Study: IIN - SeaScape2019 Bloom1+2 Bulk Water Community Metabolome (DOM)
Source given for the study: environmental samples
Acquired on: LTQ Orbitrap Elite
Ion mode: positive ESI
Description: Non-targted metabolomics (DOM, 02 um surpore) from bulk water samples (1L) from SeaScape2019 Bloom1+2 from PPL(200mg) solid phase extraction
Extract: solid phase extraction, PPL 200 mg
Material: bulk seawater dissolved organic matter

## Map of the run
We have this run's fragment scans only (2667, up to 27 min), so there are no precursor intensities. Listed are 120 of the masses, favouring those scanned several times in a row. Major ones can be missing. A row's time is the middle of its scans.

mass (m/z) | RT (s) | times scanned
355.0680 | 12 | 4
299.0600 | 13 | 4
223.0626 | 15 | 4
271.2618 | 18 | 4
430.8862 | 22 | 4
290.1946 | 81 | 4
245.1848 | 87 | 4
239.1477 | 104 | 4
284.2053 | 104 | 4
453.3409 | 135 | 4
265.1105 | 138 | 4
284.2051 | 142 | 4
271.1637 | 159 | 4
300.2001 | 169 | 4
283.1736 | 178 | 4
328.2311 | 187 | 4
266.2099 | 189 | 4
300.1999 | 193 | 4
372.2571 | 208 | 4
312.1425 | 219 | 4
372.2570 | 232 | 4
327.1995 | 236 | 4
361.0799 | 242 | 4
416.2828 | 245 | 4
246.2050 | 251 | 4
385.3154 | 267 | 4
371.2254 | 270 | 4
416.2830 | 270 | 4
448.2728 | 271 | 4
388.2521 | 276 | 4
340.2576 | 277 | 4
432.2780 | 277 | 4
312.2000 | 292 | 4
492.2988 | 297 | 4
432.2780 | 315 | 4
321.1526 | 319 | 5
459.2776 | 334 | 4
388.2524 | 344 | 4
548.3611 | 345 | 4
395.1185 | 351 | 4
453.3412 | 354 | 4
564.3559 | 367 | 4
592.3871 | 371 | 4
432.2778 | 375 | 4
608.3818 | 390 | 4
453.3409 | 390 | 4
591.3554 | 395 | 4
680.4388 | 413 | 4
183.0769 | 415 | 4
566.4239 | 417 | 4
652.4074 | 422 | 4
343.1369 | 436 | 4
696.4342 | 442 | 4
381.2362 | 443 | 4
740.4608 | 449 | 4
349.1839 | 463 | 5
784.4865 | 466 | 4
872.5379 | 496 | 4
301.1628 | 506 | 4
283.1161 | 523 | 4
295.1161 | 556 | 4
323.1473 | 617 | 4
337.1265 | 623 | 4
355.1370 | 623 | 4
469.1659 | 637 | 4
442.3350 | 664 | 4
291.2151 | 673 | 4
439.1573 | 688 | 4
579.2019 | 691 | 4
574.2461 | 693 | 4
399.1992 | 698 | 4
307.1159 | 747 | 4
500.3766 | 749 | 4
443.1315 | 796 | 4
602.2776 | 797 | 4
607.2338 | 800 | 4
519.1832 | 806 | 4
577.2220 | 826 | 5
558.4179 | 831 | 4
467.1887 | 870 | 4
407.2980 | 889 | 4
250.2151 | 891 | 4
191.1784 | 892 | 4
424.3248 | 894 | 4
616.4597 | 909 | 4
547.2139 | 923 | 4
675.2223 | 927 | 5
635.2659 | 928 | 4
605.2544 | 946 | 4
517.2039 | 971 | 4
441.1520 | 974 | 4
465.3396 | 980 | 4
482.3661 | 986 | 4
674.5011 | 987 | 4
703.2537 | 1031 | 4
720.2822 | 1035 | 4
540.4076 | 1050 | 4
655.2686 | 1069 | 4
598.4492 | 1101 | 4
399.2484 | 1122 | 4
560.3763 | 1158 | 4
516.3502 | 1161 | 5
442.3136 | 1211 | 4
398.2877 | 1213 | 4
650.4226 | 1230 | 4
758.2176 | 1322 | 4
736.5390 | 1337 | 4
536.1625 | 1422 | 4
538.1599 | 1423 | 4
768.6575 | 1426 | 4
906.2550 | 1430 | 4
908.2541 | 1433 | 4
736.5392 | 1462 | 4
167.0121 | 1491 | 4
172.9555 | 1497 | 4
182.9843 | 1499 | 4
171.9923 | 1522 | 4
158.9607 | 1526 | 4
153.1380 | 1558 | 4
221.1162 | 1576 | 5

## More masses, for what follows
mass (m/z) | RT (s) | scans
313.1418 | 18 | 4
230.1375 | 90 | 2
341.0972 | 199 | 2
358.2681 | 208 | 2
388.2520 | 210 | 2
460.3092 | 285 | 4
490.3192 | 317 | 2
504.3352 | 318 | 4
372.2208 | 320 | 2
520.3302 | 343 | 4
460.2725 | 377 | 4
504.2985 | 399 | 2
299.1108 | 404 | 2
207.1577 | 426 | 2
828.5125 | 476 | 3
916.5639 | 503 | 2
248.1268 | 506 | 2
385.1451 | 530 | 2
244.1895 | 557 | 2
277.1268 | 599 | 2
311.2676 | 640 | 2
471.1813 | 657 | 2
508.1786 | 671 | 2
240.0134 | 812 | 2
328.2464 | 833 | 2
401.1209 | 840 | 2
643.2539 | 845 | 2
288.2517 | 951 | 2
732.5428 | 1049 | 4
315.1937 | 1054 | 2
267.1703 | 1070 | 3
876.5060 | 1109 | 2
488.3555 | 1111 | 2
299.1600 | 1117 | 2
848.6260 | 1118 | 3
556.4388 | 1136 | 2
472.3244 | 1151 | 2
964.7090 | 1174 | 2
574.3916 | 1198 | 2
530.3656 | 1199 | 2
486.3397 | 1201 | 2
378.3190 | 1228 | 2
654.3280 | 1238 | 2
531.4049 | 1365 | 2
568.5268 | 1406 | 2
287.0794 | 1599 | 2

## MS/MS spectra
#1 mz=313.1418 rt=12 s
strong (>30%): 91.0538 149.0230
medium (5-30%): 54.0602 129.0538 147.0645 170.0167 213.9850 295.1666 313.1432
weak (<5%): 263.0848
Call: Tentatively Benzyl butyl phthalate, CCCCOC(=O)c1ccccc1C(=O)OCc1ccccc1 or a related isomer (C19H20O4, [M+H]+). (p = 0.54). Class: Benzene and substituted derivatives.
Assigned peaks: 313.1432 precursor | 149.0230 C8H5O3+ | 147.0645 C6H11O4+ | 129.0538 C6H9O3+ | 91.0538 C7H7+

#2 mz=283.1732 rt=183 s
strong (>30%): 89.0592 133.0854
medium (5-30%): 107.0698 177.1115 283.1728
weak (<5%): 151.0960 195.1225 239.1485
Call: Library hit: Hexaethylene glycol; C12H26O7; [M+H]+; OCCOCCOCCOCCOCCOCCO. (Organic oxygen compounds > Organooxygen compounds).
Assigned peaks: 283.1728 precursor | 239.1485 C10H23O6+ (loss of C2H4O) | 195.1225 C8H19O5+ (loss of C4H8O2) | 177.1115 C8H17O4+ | 151.0960 C6H15O4+ | 133.0854 C6H13O3+ | 89.0592 C4H9O2+

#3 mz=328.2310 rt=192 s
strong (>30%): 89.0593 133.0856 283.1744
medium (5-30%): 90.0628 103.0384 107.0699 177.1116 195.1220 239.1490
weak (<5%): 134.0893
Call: [M+NH4]+ of C14H30O7; best candidate, uncertain: CCOCCOCCOCCOCCOCCOCCO. (p = 0.62). Class: Organooxygen compounds.
Chance of each structure for C14H30O7 [M+NH4]+: CCOCCOCCOCCOCCOCCOCCO (0.62) | not listed (0.38)
Assigned peaks: 283.1744 C12H27O7+ (loss of C2H7N) | 239.1490 C10H23O6+ (loss of C4H11NO) | 195.1220 C8H19O5+ | 177.1116 C8H17O4+ | 133.0856 C6H13O3+ | 107.0699 C4H11O3+ | 103.0384 C4H7O3+ | 89.0593 C4H9O2+

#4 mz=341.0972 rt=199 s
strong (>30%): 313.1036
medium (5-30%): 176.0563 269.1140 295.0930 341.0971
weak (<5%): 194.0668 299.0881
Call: [M+H]+ of C15H12N6O4; best candidate, uncertain: Nc1nc2ncc(CN(C=O)c3ccc(C(=O)O)cc3)nc2c(=O)[nH]1. (p = 0.56).
Chance of each structure for C15H12N6O4 [M+H]+: Nc1nc2ncc(CN(C=O)c3ccc(C(=O)O)cc3)nc2c(=O)[nH]1 (0.56) | Nc1nc2ncc(CNc3ccc(C(=O)C(=O)O)cc3)nc2c(=O)[nH]1 (0.05) | not listed (0.39)
Assigned peaks: 341.0971 precursor | 313.1036 C14H13N6O3+ (loss of CO) | 299.0881 C13H11N6O3+ (loss of C2H2O) | 295.0930 C14H11N6O2+ (loss of CH2O2) | 269.1140 C13H13N6O+ (loss of C2O3) | 176.0563 C7H6N5O+

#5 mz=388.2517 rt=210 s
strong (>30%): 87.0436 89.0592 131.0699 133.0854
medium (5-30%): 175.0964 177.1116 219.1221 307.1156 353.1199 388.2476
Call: Tentatively COC(COCCOCCOCCOCCOCCOCCO)OC or a related isomer (C16H34O9, [M+NH4]+). (p = 0.50). Class: Organooxygen compounds.
Assigned peaks: 177.1116 C8H17O4+ | 175.0964 C8H15O4+ | 133.0854 C6H13O3+ | 131.0699 C6H11O3+ | 89.0592 C4H9O2+ | 87.0436 C4H7O2+

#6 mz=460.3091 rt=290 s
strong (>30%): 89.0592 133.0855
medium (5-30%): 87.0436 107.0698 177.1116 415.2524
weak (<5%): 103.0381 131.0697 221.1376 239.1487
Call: [M+NH4]+ of C20H42O10; best candidate, uncertain: PEG-10EO, CCOCCOCCOCCOCCOCCOCCOCCOCCOCCO. (p = 0.54). Class: Organooxygen compounds.
Chance of each structure for C20H42O10 [M+NH4]+: PEG-10EO, CCOCCOCCOCCOCCOCCOCCOCCOCCOCCO (0.54) | not listed (0.46)
Assigned peaks: 415.2524 C18H39O10+ (loss of C2H7N) | 177.1116 C8H17O4+ | 133.0855 C6H13O3+ | 107.0698 C4H11O3+ | 89.0592 C4H9O2+ | 87.0436 C4H7O2+

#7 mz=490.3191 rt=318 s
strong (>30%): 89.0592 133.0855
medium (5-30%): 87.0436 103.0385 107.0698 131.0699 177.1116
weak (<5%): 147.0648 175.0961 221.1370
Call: [M+NH4]+ of C21H44O11; best candidate, uncertain: COCCOCCOCCOCCOCCOCCOCCOCCOCCOCCO. (p = 0.53). Class: Organooxygen compounds.
Chance of each structure for C21H44O11 [M+NH4]+: COCCOCCOCCOCCOCCOCCOCCOCCOCCOCCO (0.53) | not listed (0.47)
Assigned peaks: 177.1116 C8H17O4+ | 175.0961 C8H15O4+ | 147.0648 C6H11O4+ | 133.0855 C6H13O3+ | 131.0699 C6H11O3+ | 107.0698 C4H11O3+ | 103.0385 C4H7O3+ | 89.0592 C4H9O2+ | 87.0436 C4H7O2+

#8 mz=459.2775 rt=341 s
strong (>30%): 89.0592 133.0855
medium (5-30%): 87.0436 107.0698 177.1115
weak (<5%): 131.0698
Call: decaethylene glycol, OCCOCCOCCOCCOCCOCCOCCOCCOCCOCCO; C20H42O11, [M+H]+. No standard was run. (p = 0.92). Class: Organooxygen compounds.
Chance of each structure for C20H42O11 [M+H]+: decaethylene glycol, OCCOCCOCCOCCOCCOCCOCCOCCOCCOCCO (0.92) | not listed (0.08)
Assigned peaks: 177.1115 C8H17O4+ | 133.0855 C6H13O3+ | 107.0698 C4H11O3+ | 89.0592 C4H9O2+ | 87.0436 C4H7O2+

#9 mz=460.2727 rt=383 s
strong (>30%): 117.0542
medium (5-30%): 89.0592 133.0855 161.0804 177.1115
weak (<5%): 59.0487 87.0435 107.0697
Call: [M+NH4]+ of C19H38O11, probably COC(=O)COCCOCCOCCOCCOCCOCCOCCOCCO. (p = 0.74). Class: Carboxylic acids and derivatives.
Chance of each structure for C19H38O11 [M+NH4]+: COC(=O)COCCOCCOCCOCCOCCOCCOCCOCCO (0.74) | O=C(O)CCOCCOCCOCCOCCOCCOCCOCCOCCO (0.05) | not listed (0.21)
Assigned peaks: 177.1115 C8H17O4+ | 161.0804 C7H13O4+ | 133.0855 C6H13O3+ | 117.0542 C5H9O3+ | 89.0592 C4H9O2+

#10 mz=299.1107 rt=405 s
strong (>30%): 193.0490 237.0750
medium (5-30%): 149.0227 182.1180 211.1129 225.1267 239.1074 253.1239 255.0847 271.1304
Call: Tentatively O=C(OCCO)c1ccc(C(=O)OCCOCCO)cc1 or a related isomer (C14H18O7, [M+H]+). (p = 0.51). Class: Benzene and substituted derivatives.
Chance of each structure for C14H18O7 [M+H]+: O=C(OCCO)c1ccc(C(=O)OCCOCCO)cc1 (0.37) | not listed (0.63)
Assigned peaks: 255.0847 C12H15O6+ (loss of C2H4O) | 237.0750 C12H13O5+ (loss of C2H6O2) | 193.0490 C10H9O4+ | 149.0227 C8H5O3+

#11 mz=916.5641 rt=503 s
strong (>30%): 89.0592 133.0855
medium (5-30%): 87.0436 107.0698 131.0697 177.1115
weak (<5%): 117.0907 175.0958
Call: [M+NH4]+ of C40H82O21, probably OCCOCCOCCOCCOCCOCCOCCOCCOCCOCCOCCOCCOCCOCCOCCOCCOCCOCCOCCOCCO. (p = 0.77). Class: Organooxygen compounds.
Chance of each structure for C40H82O21 [M+NH4]+: OCCOCCOCCOCCOCCOCCOCCOCCOCCOCCOCCOCCOCCOCCOCCOCCOCCOCCOCCOCCO (0.77) | not listed (0.23)
Assigned peaks: 177.1115 C8H17O4+ | 133.0855 C6H13O3+ | 131.0697 C6H11O3+ | 107.0698 C4H11O3+ | 89.0592 C4H9O2+ | 87.0436 C4H7O2+

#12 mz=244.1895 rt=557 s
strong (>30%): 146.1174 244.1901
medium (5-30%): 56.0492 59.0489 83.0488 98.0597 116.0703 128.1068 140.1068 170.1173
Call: [M+H]+ of C13H25NO3; best candidate, uncertain: CC(C)(O)CON1C(C)(C)CC(=O)CC1(C)C. (p = 0.63).
Chance of each structure for C13H25NO3 [M+H]+: CC(C)(O)CON1C(C)(C)CC(=O)CC1(C)C (0.63) | CC(C)(O)CON1CCC(=O)C(C)(C)C1(C)C (0.07) | not listed (0.30)
Assigned peaks: 244.1901 precursor | 170.1173 C9H16NO2+ (loss of C4H10O) | 146.1174 C7H16NO2+ (loss of C6H10O) | 140.1068 C8H14NO+ | 128.1068 C7H14NO+ | 116.0703 C5H10NO2+ | 98.0597 C5H8NO+ | 83.0488 C5H7O+ | 59.0489 C3H7O+ | 56.0492 C3H6N+

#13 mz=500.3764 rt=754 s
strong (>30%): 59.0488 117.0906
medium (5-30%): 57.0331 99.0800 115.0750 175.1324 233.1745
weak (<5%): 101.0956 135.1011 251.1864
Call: [M+NH4]+ of C24H50O9, probably PPG (8), CC(O)COC(C)COC(C)COC(C)COC(C)COC(C)COC(C)COC(C)CO. (p = 0.72). Class: Organooxygen compounds.
Chance of each structure for C24H50O9 [M+NH4]+: PPG (8), CC(O)COC(C)COC(C)COC(C)COC(C)COC(C)COC(C)COC(C)CO (0.72) | CC(O)COC(C)COC(C)COC(C)COCC(C)OCC(C)OCC(C)OCC(C)O (0.06) | not listed (0.22)
Assigned peaks: 233.1745 C12H25O4+ | 175.1324 C9H19O3+ | 117.0906 C6H13O2+ | 115.0750 C6H11O2+ | 99.0800 C6H11O+ | 59.0488 C3H7O+ | 57.0331 C3H5O+

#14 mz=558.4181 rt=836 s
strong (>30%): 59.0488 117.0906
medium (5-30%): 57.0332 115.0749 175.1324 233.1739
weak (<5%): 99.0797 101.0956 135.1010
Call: PPG (9), CC(O)COC(C)COC(C)COC(C)COC(C)COC(C)COC(C)COC(C)COC(C)CO; C27H56O10, [M+NH4]+. No standard was run. (p = 0.96). Class: Organooxygen compounds.
Chance of each structure for C27H56O10 [M+NH4]+: PPG (9), CC(O)COC(C)COC(C)COC(C)COC(C)COC(C)COC(C)COC(C)COC(C)CO (0.96) | not listed (0.04)
Assigned peaks: 233.1739 C12H25O4+ | 175.1324 C9H19O3+ | 117.0906 C6H13O2+ | 115.0749 C6H11O2+ | 59.0488 C3H7O+ | 57.0332 C3H5O+

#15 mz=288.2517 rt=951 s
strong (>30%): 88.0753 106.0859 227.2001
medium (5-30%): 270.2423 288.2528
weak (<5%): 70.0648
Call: Neutral formula C16H33NO3 ([M+H]+); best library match Lauryl diethanolamide, SMILES CCCCCCCCCCCC(=O)N(CCO)CCO. Branching and double-bond position are not determined by this spectrum. Compound class: Lipids and lipid-like molecules > Fatty Acyls.
Assigned peaks: 288.2528 precursor | 270.2423 C16H32NO2+ (loss of H2O) | 227.2001 C14H27O2+ (loss of C2H7NO) | 106.0859 C4H12NO2+ | 88.0753 C4H10NO+ | 70.0648 C4H8N+

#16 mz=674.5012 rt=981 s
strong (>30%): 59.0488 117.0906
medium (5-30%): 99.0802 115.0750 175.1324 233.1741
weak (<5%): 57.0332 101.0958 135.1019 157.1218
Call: PPG (11), CC(O)COC(C)COC(C)COC(C)COC(C)COC(C)COC(C)COC(C)COC(C)COC(C)COC(C)CO; C33H68O12, [M+NH4]+. No standard was run. (p = 0.93). Class: Organooxygen compounds.
Chance of each structure for C33H68O12 [M+NH4]+: PPG (11), CC(O)COC(C)COC(C)COC(C)COC(C)COC(C)COC(C)COC(C)COC(C)COC(C)COC(C)CO (0.93) | not listed (0.07)
Assigned peaks: 233.1741 C12H25O4+ | 175.1324 C9H19O3+ | 117.0906 C6H13O2+ | 115.0750 C6H11O2+ | 99.0802 C6H11O+ | 59.0488 C3H7O+ | 57.0332 C3H5O+

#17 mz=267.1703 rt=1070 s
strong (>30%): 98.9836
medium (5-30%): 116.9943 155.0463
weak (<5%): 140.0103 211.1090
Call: Tributyl phosphate, CCCCOP(=O)(OCCCC)OCCCC; C12H27O4P, [M+H]+. No standard was run. (p = 0.90). Class: Organic phosphoric acids and derivatives.
Chance of each structure for C12H27O4P [M+H]+: Tributyl phosphate, CCCCOP(=O)(OCCCC)OCCCC (0.90) | not listed (0.10)
Assigned peaks: 155.0463 C4H12O4P+ | 98.9836 H4O4P+

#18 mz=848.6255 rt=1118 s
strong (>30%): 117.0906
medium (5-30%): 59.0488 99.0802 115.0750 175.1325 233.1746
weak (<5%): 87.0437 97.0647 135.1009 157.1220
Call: [M+NH4]+ of C42H86O15, probably CC(O)COC(C)COC(C)COC(C)COC(C)COC(C)COC(C)COC(C)COC(C)COC(C)COC(C)COC(C)COC(C)COC(C)CO. (p = 0.78). Class: Organooxygen compounds.
Chance of each structure for C42H86O15 [M+NH4]+: CC(O)COC(C)COC(C)COC(C)COC(C)COC(C)COC(C)COC(C)COC(C)COC(C)COC(C)COC(C)COC(C)COC(C)CO (0.78) | not listed (0.22)
Assigned peaks: 233.1746 C12H25O4+ | 175.1325 C9H19O3+ | 117.0906 C6H13O2+ | 115.0750 C6H11O2+ | 99.0802 C6H11O+ | 59.0488 C3H7O+

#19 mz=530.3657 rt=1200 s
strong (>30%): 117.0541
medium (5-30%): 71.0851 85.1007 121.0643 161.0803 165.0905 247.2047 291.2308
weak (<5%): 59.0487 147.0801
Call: Tentatively CCCCCCCCCc1ccc(OCCOCCOCCOCCOCCOCC(=O)OC)cc1 or a related isomer (C28H48O8, [M+NH4]+). (p = 0.52).
Chance of each structure for C28H48O8 [M+NH4]+: CCCCCCCCCc1ccc(OCCOCCOCCOCCOCCOCC(=O)OC)cc1 (0.27) | CCCCCCC(C)(C)c1ccc(OCCOCCOCCOCCOCCOCC(=O)OC)cc1 (in silico) (0.09) | not listed (0.64)
Assigned peaks: 291.2308 C19H31O2+ | 247.2047 C17H27O+ | 165.0905 C10H13O2+ | 161.0803 C7H13O4+ | 121.0643 C8H9O+ | 117.0541 C5H9O3+ | 85.1007 C6H13+ | 71.0851 C5H11+ | 59.0487 C3H7O+

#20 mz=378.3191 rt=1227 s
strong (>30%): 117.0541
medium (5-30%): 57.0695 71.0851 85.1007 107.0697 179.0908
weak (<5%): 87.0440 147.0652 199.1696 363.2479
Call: Tentatively methyl 2-[2-(2-tridecoxyethoxy)ethoxy]acetate, CCCCCCCCCCCCCOCCOCCOCC(=O)OC or a related isomer (C20H40O5, [M+NH4]+). (p = 0.52).
Assigned peaks: 179.0908 C7H15O5+ | 147.0652 C6H11O4+ | 117.0541 C5H9O3+ | 107.0697 C4H11O3+ | 85.1007 C6H13+ | 71.0851 C5H11+ | 57.0695 C4H9+

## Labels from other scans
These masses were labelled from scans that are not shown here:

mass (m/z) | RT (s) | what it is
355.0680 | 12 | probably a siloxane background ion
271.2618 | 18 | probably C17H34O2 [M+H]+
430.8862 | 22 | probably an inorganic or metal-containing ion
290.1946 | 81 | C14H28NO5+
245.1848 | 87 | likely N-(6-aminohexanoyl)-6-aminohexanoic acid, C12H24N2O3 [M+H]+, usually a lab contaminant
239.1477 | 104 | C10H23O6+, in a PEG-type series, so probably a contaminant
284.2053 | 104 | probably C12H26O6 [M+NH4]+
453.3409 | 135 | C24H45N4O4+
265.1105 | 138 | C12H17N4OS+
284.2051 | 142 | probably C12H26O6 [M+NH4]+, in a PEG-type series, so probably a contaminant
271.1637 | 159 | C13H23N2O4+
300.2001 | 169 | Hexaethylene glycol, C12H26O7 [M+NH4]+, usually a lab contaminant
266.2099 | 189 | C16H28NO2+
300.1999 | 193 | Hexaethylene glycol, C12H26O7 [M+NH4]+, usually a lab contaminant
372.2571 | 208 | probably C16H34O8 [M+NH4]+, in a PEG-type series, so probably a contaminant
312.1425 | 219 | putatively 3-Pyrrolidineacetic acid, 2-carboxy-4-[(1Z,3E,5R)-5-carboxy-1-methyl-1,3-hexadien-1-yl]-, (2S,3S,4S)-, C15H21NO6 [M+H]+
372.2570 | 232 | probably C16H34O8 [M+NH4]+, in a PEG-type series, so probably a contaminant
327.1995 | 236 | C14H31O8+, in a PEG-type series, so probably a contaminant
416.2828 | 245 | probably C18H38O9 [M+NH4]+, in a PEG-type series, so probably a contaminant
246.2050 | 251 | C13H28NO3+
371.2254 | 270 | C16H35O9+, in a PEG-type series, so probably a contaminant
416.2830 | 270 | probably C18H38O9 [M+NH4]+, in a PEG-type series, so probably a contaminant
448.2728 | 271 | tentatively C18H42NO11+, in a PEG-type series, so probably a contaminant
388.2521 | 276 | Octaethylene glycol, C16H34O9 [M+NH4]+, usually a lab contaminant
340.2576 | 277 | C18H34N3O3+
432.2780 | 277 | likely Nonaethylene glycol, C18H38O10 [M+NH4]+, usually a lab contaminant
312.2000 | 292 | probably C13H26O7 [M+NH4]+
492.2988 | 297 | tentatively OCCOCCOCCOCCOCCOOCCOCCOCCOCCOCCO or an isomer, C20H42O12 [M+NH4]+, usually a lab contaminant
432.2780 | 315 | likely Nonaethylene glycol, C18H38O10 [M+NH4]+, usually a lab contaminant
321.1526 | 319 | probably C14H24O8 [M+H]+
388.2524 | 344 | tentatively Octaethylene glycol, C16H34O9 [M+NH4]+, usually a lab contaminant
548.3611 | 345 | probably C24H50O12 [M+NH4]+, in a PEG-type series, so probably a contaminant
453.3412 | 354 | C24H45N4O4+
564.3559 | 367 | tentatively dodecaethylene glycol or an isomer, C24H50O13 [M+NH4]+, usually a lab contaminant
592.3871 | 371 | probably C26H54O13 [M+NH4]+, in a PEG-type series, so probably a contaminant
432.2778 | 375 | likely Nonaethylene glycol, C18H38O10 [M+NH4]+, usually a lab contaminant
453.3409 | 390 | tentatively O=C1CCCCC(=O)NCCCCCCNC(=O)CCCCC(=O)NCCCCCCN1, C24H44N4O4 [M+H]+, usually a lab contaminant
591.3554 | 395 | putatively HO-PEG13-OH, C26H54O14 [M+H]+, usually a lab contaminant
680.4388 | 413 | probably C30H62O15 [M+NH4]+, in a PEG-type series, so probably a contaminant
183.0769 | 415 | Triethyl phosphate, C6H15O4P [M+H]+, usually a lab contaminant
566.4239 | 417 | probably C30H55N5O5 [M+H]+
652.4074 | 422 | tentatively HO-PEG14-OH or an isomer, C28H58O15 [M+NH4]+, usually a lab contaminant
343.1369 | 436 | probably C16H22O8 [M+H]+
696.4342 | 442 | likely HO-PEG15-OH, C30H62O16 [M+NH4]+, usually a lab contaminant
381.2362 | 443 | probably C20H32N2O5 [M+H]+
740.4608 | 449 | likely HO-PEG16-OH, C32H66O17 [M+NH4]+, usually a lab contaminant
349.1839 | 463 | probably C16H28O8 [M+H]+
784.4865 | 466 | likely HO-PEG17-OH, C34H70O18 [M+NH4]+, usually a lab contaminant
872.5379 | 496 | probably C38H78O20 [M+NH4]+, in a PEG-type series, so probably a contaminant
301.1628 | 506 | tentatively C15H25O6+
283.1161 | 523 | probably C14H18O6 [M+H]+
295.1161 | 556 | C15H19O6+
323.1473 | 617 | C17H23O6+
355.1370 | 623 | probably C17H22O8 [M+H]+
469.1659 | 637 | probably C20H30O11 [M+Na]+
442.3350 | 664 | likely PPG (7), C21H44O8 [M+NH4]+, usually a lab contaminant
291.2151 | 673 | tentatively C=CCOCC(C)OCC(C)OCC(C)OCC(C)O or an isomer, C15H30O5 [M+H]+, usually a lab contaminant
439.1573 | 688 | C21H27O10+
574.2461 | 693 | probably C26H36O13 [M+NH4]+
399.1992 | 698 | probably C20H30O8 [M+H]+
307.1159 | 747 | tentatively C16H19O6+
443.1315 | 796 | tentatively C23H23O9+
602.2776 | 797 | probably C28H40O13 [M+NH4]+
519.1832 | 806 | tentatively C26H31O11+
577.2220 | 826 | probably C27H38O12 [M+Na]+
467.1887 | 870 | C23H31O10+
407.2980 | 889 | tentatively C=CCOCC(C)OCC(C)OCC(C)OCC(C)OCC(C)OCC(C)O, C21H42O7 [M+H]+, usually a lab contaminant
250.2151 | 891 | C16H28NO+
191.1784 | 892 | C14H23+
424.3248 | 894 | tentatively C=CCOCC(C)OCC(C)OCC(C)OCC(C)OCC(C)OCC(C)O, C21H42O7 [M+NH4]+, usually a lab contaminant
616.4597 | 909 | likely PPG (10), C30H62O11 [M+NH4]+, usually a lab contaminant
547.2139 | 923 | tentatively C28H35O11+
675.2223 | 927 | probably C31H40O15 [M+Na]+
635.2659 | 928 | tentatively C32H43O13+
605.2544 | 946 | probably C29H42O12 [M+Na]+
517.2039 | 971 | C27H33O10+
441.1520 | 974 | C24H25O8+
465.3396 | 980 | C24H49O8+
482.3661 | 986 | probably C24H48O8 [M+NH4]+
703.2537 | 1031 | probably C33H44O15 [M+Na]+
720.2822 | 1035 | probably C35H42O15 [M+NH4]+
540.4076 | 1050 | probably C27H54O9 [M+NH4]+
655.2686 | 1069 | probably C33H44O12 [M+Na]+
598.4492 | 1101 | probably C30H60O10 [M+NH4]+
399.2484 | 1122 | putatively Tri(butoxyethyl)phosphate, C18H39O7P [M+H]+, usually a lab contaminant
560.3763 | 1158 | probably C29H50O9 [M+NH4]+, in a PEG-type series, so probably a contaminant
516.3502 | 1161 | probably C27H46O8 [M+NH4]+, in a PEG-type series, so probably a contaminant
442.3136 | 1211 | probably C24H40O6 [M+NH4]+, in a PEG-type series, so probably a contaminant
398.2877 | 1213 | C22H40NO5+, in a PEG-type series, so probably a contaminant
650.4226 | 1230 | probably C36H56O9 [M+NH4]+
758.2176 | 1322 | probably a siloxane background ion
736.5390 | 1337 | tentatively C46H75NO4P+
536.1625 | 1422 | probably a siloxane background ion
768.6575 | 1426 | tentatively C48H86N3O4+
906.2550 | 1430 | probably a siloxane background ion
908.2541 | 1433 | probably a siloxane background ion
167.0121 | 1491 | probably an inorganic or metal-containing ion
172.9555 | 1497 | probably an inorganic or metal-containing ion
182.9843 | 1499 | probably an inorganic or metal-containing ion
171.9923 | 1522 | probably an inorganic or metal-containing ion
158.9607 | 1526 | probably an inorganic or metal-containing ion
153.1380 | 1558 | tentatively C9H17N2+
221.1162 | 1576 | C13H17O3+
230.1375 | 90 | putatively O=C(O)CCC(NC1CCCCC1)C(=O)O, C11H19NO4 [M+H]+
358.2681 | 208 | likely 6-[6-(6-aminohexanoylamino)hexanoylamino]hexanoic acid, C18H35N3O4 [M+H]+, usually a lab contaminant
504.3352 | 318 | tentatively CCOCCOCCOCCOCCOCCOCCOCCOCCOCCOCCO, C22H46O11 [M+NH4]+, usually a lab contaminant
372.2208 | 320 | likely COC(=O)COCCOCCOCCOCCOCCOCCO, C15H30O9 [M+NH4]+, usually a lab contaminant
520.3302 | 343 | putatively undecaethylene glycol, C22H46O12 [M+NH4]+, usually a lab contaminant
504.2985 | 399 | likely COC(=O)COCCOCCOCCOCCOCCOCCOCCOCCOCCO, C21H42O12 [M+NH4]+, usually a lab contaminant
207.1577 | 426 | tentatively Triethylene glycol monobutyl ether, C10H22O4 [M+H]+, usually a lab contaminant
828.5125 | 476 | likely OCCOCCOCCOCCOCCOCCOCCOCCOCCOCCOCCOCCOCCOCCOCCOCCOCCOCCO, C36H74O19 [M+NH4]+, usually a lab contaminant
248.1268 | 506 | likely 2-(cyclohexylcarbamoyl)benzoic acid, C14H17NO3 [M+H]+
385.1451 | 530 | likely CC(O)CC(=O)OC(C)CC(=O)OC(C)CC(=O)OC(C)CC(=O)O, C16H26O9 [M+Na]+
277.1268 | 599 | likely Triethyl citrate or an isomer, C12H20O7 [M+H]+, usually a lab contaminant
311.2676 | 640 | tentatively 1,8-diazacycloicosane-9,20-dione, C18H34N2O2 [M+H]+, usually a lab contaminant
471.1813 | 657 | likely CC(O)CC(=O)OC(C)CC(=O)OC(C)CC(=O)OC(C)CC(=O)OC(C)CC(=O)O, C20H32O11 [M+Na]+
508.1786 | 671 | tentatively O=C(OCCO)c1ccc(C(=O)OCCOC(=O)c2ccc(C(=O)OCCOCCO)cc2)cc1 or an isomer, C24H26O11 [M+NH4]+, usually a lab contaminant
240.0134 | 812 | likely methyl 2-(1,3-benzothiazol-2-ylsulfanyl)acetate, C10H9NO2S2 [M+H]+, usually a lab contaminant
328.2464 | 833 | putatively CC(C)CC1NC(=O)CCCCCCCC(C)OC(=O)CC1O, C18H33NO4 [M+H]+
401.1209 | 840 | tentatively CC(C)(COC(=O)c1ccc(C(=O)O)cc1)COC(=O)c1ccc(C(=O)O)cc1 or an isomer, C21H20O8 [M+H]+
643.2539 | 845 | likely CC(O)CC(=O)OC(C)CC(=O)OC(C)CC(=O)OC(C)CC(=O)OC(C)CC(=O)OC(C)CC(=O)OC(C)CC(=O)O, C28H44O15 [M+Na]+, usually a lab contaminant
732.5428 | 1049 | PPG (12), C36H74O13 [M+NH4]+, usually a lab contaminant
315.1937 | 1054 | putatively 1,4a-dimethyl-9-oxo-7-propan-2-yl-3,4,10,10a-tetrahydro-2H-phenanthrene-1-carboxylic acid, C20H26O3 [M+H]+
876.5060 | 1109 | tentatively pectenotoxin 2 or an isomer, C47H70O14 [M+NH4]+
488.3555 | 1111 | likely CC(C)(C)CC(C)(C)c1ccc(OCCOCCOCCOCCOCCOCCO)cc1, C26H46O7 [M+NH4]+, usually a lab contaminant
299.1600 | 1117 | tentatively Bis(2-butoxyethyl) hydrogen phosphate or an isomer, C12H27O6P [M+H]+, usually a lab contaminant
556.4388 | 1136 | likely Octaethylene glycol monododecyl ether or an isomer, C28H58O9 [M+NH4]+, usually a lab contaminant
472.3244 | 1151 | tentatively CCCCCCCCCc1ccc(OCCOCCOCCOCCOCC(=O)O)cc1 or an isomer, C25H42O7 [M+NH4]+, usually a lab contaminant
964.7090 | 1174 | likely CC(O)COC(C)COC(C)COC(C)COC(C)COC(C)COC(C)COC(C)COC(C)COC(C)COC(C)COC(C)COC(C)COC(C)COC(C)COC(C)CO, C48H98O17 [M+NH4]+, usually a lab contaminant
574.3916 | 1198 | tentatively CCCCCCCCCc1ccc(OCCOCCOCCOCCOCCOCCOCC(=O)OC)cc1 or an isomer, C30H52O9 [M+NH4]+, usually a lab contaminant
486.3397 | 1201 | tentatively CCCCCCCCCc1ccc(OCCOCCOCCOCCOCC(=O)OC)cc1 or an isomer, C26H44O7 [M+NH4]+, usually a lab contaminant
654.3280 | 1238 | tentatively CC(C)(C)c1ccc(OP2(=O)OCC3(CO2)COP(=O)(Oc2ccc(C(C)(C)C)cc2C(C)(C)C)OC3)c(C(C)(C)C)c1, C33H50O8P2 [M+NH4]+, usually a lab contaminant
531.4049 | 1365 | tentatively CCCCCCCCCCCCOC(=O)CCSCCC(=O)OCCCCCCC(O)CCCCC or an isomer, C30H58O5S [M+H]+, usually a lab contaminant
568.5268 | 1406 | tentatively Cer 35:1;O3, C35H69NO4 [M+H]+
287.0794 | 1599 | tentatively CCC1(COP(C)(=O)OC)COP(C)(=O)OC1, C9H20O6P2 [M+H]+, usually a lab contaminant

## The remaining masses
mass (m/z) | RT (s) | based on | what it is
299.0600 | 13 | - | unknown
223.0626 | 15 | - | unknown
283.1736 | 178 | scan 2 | putatively Hexaethylene glycol, C12H26O7 [M+H]+, usually a lab contaminant
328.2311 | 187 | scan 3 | tentatively CCOCCOCCOCCOCCOCCOCCO, C14H30O7 [M+NH4]+, usually a lab contaminant
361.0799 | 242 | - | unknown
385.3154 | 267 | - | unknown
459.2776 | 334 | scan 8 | decaethylene glycol, C20H42O11 [M+H]+, usually a lab contaminant
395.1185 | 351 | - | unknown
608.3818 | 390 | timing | probably [M+NH4]+ of the molecule that gives 591.3554 (putatively HO-PEG13-OH), usually a lab contaminant
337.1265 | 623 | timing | probably [M+H-H2O]+ of the molecule that gives 355.1370 (C17H22O8)
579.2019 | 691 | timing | probably [M+Na]+ of the molecule that gives 574.2461 (C26H36O13)
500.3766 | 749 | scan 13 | likely PPG (8), C24H50O9 [M+NH4]+, usually a lab contaminant
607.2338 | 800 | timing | probably [M+Na]+ of the molecule that gives 602.2776 (C28H40O13)
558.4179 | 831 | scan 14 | PPG (9), C27H56O10 [M+NH4]+, usually a lab contaminant
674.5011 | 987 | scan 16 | PPG (11), C33H68O12 [M+NH4]+, usually a lab contaminant
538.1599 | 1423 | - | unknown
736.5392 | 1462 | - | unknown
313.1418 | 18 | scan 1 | tentatively Benzyl butyl phthalate or an isomer, C19H20O4 [M+H]+, usually a lab contaminant
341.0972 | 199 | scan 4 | tentatively Nc1nc2ncc(CN(C=O)c3ccc(C(=O)O)cc3)nc2c(=O)[nH]1, C15H12N6O4 [M+H]+
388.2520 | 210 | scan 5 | tentatively COC(COCCOCCOCCOCCOCCOCCO)OC or an isomer, C16H34O9 [M+NH4]+, usually a lab contaminant
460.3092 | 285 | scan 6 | tentatively PEG-10EO, C20H42O10 [M+NH4]+, usually a lab contaminant
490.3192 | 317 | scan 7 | tentatively COCCOCCOCCOCCOCCOCCOCCOCCOCCOCCO, C21H44O11 [M+NH4]+, usually a lab contaminant
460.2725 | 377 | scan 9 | likely COC(=O)COCCOCCOCCOCCOCCOCCOCCOCCO, C19H38O11 [M+NH4]+, usually a lab contaminant
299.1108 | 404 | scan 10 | tentatively O=C(OCCO)c1ccc(C(=O)OCCOCCO)cc1 or an isomer, C14H18O7 [M+H]+, usually a lab contaminant
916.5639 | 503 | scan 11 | likely OCCOCCOCCOCCOCCOCCOCCOCCOCCOCCOCCOCCOCCOCCOCCOCCOCCOCCOCCOCCO, C40H82O21 [M+NH4]+, usually a lab contaminant
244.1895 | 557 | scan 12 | tentatively CC(C)(O)CON1C(C)(C)CC(=O)CC1(C)C, C13H25NO3 [M+H]+, usually a lab contaminant
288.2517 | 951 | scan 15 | putatively Lauryl diethanolamide or an isomer, C16H33NO3 [M+H]+, usually a lab contaminant
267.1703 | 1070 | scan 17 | Tributyl phosphate, C12H27O4P [M+H]+, usually a lab contaminant
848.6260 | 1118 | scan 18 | likely CC(O)COC(C)COC(C)COC(C)COC(C)COC(C)COC(C)COC(C)COC(C)COC(C)COC(C)COC(C)COC(C)COC(C)CO, C42H86O15 [M+NH4]+, usually a lab contaminant
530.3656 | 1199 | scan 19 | tentatively CCCCCCCCCc1ccc(OCCOCCOCCOCCOCCOCC(=O)OC)cc1 or an isomer, C28H48O8 [M+NH4]+, usually a lab contaminant
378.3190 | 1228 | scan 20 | tentatively methyl 2-[2-(2-tridecoxyethoxy)ethoxy]acetate or an isomer, C20H40O5 [M+NH4]+, usually a lab contaminant

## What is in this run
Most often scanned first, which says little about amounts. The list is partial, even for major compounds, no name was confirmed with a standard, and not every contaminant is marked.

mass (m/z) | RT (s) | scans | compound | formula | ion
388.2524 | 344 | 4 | tentatively Octaethylene glycol, usually a lab contaminant | C16H34O9 | [M+NH4]+
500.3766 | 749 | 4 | likely PPG (8), usually a lab contaminant | C24H50O9 | [M+NH4]+
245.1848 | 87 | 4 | likely N-(6-aminohexanoyl)-6-aminohexanoic acid, usually a lab contaminant | C12H24N2O3 | [M+H]+
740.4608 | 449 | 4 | likely HO-PEG16-OH, usually a lab contaminant | C32H66O17 | [M+NH4]+
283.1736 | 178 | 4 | putatively Hexaethylene glycol, usually a lab contaminant | C12H26O7 | [M+H]+
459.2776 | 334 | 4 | decaethylene glycol, usually a lab contaminant | C20H42O11 | [M+H]+
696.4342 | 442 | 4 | likely HO-PEG15-OH, usually a lab contaminant | C30H62O16 | [M+NH4]+
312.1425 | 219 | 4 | putatively 3-Pyrrolidineacetic acid, 2-carboxy-4-[(1Z,3E,5R)-5-carboxy-1-methyl-1,3-hexadien-1-yl]-, (2S,3S,4S)- | C15H21NO6 | [M+H]+
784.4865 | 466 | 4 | likely HO-PEG17-OH, usually a lab contaminant | C34H70O18 | [M+NH4]+
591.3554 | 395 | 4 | putatively HO-PEG13-OH, usually a lab contaminant | C26H54O14 | [M+H]+
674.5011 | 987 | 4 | PPG (11), usually a lab contaminant | C33H68O12 | [M+NH4]+
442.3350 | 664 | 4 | likely PPG (7), usually a lab contaminant | C21H44O8 | [M+NH4]+
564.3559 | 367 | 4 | tentatively dodecaethylene glycol or an isomer, usually a lab contaminant | C24H50O13 | [M+NH4]+
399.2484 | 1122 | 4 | putatively Tri(butoxyethyl)phosphate, usually a lab contaminant | C18H39O7P | [M+H]+
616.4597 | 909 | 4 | likely PPG (10), usually a lab contaminant | C30H62O11 | [M+NH4]+
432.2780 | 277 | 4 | likely Nonaethylene glycol, usually a lab contaminant | C18H38O10 | [M+NH4]+
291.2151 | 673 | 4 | tentatively C=CCOCC(C)OCC(C)OCC(C)OCC(C)O or an isomer, usually a lab contaminant | C15H30O5 | [M+H]+
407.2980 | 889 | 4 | tentatively C=CCOCC(C)OCC(C)OCC(C)OCC(C)OCC(C)OCC(C)O, usually a lab contaminant | C21H42O7 | [M+H]+
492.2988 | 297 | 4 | tentatively OCCOCCOCCOCCOCCOOCCOCCOCCOCCOCCO or an isomer, usually a lab contaminant | C20H42O12 | [M+NH4]+
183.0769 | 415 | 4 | Triethyl phosphate, usually a lab contaminant | C6H15O4P | [M+H]+
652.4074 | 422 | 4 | tentatively HO-PEG14-OH or an isomer, usually a lab contaminant | C28H58O15 | [M+NH4]+
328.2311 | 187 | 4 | tentatively CCOCCOCCOCCOCCOCCOCCO, usually a lab contaminant | C14H30O7 | [M+NH4]+
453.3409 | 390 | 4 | tentatively O=C1CCCCC(=O)NCCCCCCNC(=O)CCCCC(=O)NCCCCCCN1, usually a lab contaminant | C24H44N4O4 | [M+H]+
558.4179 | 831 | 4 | PPG (9), usually a lab contaminant | C27H56O10 | [M+NH4]+
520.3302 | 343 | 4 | putatively undecaethylene glycol, usually a lab contaminant | C22H46O12 | [M+NH4]+
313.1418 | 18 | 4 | tentatively Benzyl butyl phthalate or an isomer, usually a lab contaminant | C19H20O4 | [M+H]+
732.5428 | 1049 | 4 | PPG (12), usually a lab contaminant | C36H74O13 | [M+NH4]+
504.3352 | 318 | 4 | tentatively CCOCCOCCOCCOCCOCCOCCOCCOCCOCCOCCO, usually a lab contaminant | C22H46O11 | [M+NH4]+
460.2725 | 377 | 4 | likely COC(=O)COCCOCCOCCOCCOCCOCCOCCOCCO, usually a lab contaminant | C19H38O11 | [M+NH4]+
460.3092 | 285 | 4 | tentatively PEG-10EO, usually a lab contaminant | C20H42O10 | [M+NH4]+
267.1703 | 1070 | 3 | Tributyl phosphate, usually a lab contaminant | C12H27O4P | [M+H]+
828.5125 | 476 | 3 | likely OCCOCCOCCOCCOCCOCCOCCOCCOCCOCCOCCOCCOCCOCCOCCOCCOCCOCCO, usually a lab contaminant | C36H74O19 | [M+NH4]+
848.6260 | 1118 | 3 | likely CC(O)COC(C)COC(C)COC(C)COC(C)COC(C)COC(C)COC(C)COC(C)COC(C)COC(C)COC(C)COC(C)COC(C)CO, usually a lab contaminant | C42H86O15 | [M+NH4]+
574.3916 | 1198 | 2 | tentatively CCCCCCCCCc1ccc(OCCOCCOCCOCCOCCOCCOCC(=O)OC)cc1 or an isomer, usually a lab contaminant | C30H52O9 | [M+NH4]+
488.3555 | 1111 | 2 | likely CC(C)(C)CC(C)(C)c1ccc(OCCOCCOCCOCCOCCOCCO)cc1, usually a lab contaminant | C26H46O7 | [M+NH4]+
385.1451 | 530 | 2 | likely CC(O)CC(=O)OC(C)CC(=O)OC(C)CC(=O)OC(C)CC(=O)O | C16H26O9 | [M+Na]+
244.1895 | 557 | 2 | tentatively CC(C)(O)CON1C(C)(C)CC(=O)CC1(C)C, usually a lab contaminant | C13H25NO3 | [M+H]+
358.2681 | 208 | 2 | likely 6-[6-(6-aminohexanoylamino)hexanoylamino]hexanoic acid, usually a lab contaminant | C18H35N3O4 | [M+H]+
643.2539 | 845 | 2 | likely CC(O)CC(=O)OC(C)CC(=O)OC(C)CC(=O)OC(C)CC(=O)OC(C)CC(=O)OC(C)CC(=O)OC(C)CC(=O)O, usually a lab contaminant | C28H44O15 | [M+Na]+
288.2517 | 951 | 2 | putatively Lauryl diethanolamide or an isomer, usually a lab contaminant | C16H33NO3 | [M+H]+
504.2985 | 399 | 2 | likely COC(=O)COCCOCCOCCOCCOCCOCCOCCOCCOCCO, usually a lab contaminant | C21H42O12 | [M+NH4]+
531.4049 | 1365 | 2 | tentatively CCCCCCCCCCCCOC(=O)CCSCCC(=O)OCCCCCCC(O)CCCCC or an isomer, usually a lab contaminant | C30H58O5S | [M+H]+
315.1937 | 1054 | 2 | putatively 1,4a-dimethyl-9-oxo-7-propan-2-yl-3,4,10,10a-tetrahydro-2H-phenanthrene-1-carboxylic acid | C20H26O3 | [M+H]+
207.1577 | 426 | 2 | tentatively Triethylene glycol monobutyl ether, usually a lab contaminant | C10H22O4 | [M+H]+
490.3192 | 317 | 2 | tentatively COCCOCCOCCOCCOCCOCCOCCOCCOCCOCCO, usually a lab contaminant | C21H44O11 | [M+NH4]+
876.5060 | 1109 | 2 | tentatively pectenotoxin 2 or an isomer | C47H70O14 | [M+NH4]+
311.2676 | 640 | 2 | tentatively 1,8-diazacycloicosane-9,20-dione, usually a lab contaminant | C18H34N2O2 | [M+H]+
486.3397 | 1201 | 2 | tentatively CCCCCCCCCc1ccc(OCCOCCOCCOCCOCC(=O)OC)cc1 or an isomer, usually a lab contaminant | C26H44O7 | [M+NH4]+
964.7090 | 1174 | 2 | likely CC(O)COC(C)COC(C)COC(C)COC(C)COC(C)COC(C)COC(C)COC(C)COC(C)COC(C)COC(C)COC(C)COC(C)COC(C)COC(C)CO, usually a lab contaminant | C48H98O17 | [M+NH4]+
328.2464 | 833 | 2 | putatively CC(C)CC1NC(=O)CCCCCCCC(C)OC(=O)CC1O | C18H33NO4 | [M+H]+
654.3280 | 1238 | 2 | tentatively CC(C)(C)c1ccc(OP2(=O)OCC3(CO2)COP(=O)(Oc2ccc(C(C)(C)C)cc2C(C)(C)C)OC3)c(C(C)(C)C)c1, usually a lab contaminant | C33H50O8P2 | [M+NH4]+
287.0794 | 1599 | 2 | tentatively CCC1(COP(C)(=O)OC)COP(C)(=O)OC1, usually a lab contaminant | C9H20O6P2 | [M+H]+
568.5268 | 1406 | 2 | tentatively Cer 35:1;O3 | C35H69NO4 | [M+H]+
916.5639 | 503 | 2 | likely OCCOCCOCCOCCOCCOCCOCCOCCOCCOCCOCCOCCOCCOCCOCCOCCOCCOCCOCCOCCO, usually a lab contaminant | C40H82O21 | [M+NH4]+
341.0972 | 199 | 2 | tentatively Nc1nc2ncc(CN(C=O)c3ccc(C(=O)O)cc3)nc2c(=O)[nH]1 | C15H12N6O4 | [M+H]+
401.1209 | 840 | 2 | tentatively CC(C)(COC(=O)c1ccc(C(=O)O)cc1)COC(=O)c1ccc(C(=O)O)cc1 or an isomer | C21H20O8 | [M+H]+
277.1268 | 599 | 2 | likely Triethyl citrate or an isomer, usually a lab contaminant | C12H20O7 | [M+H]+
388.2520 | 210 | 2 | tentatively COC(COCCOCCOCCOCCOCCOCCO)OC or an isomer, usually a lab contaminant | C16H34O9 | [M+NH4]+
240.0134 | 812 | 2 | likely methyl 2-(1,3-benzothiazol-2-ylsulfanyl)acetate, usually a lab contaminant | C10H9NO2S2 | [M+H]+
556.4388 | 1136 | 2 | likely Octaethylene glycol monododecyl ether or an isomer, usually a lab contaminant | C28H58O9 | [M+NH4]+
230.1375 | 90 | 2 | putatively O=C(O)CCC(NC1CCCCC1)C(=O)O | C11H19NO4 | [M+H]+
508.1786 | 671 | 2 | tentatively O=C(OCCO)c1ccc(C(=O)OCCOC(=O)c2ccc(C(=O)OCCOCCO)cc2)cc1 or an isomer, usually a lab contaminant | C24H26O11 | [M+NH4]+
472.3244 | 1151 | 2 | tentatively CCCCCCCCCc1ccc(OCCOCCOCCOCCOCC(=O)O)cc1 or an isomer, usually a lab contaminant | C25H42O7 | [M+NH4]+
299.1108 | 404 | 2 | tentatively O=C(OCCO)c1ccc(C(=O)OCCOCCO)cc1 or an isomer, usually a lab contaminant | C14H18O7 | [M+H]+
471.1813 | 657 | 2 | likely CC(O)CC(=O)OC(C)CC(=O)OC(C)CC(=O)OC(C)CC(=O)OC(C)CC(=O)O | C20H32O11 | [M+Na]+
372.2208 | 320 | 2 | likely COC(=O)COCCOCCOCCOCCOCCOCCO, usually a lab contaminant | C15H30O9 | [M+NH4]+
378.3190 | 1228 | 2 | tentatively methyl 2-[2-(2-tridecoxyethoxy)ethoxy]acetate or an isomer, usually a lab contaminant | C20H40O5 | [M+NH4]+
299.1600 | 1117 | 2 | tentatively Bis(2-butoxyethyl) hydrogen phosphate or an isomer, usually a lab contaminant | C12H27O6P | [M+H]+
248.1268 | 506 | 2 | likely 2-(cyclohexylcarbamoyl)benzoic acid | C14H17NO3 | [M+H]+
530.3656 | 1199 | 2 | tentatively CCCCCCCCCc1ccc(OCCOCCOCCOCCOCCOCC(=O)OC)cc1 or an isomer, usually a lab contaminant | C28H48O8 | [M+NH4]+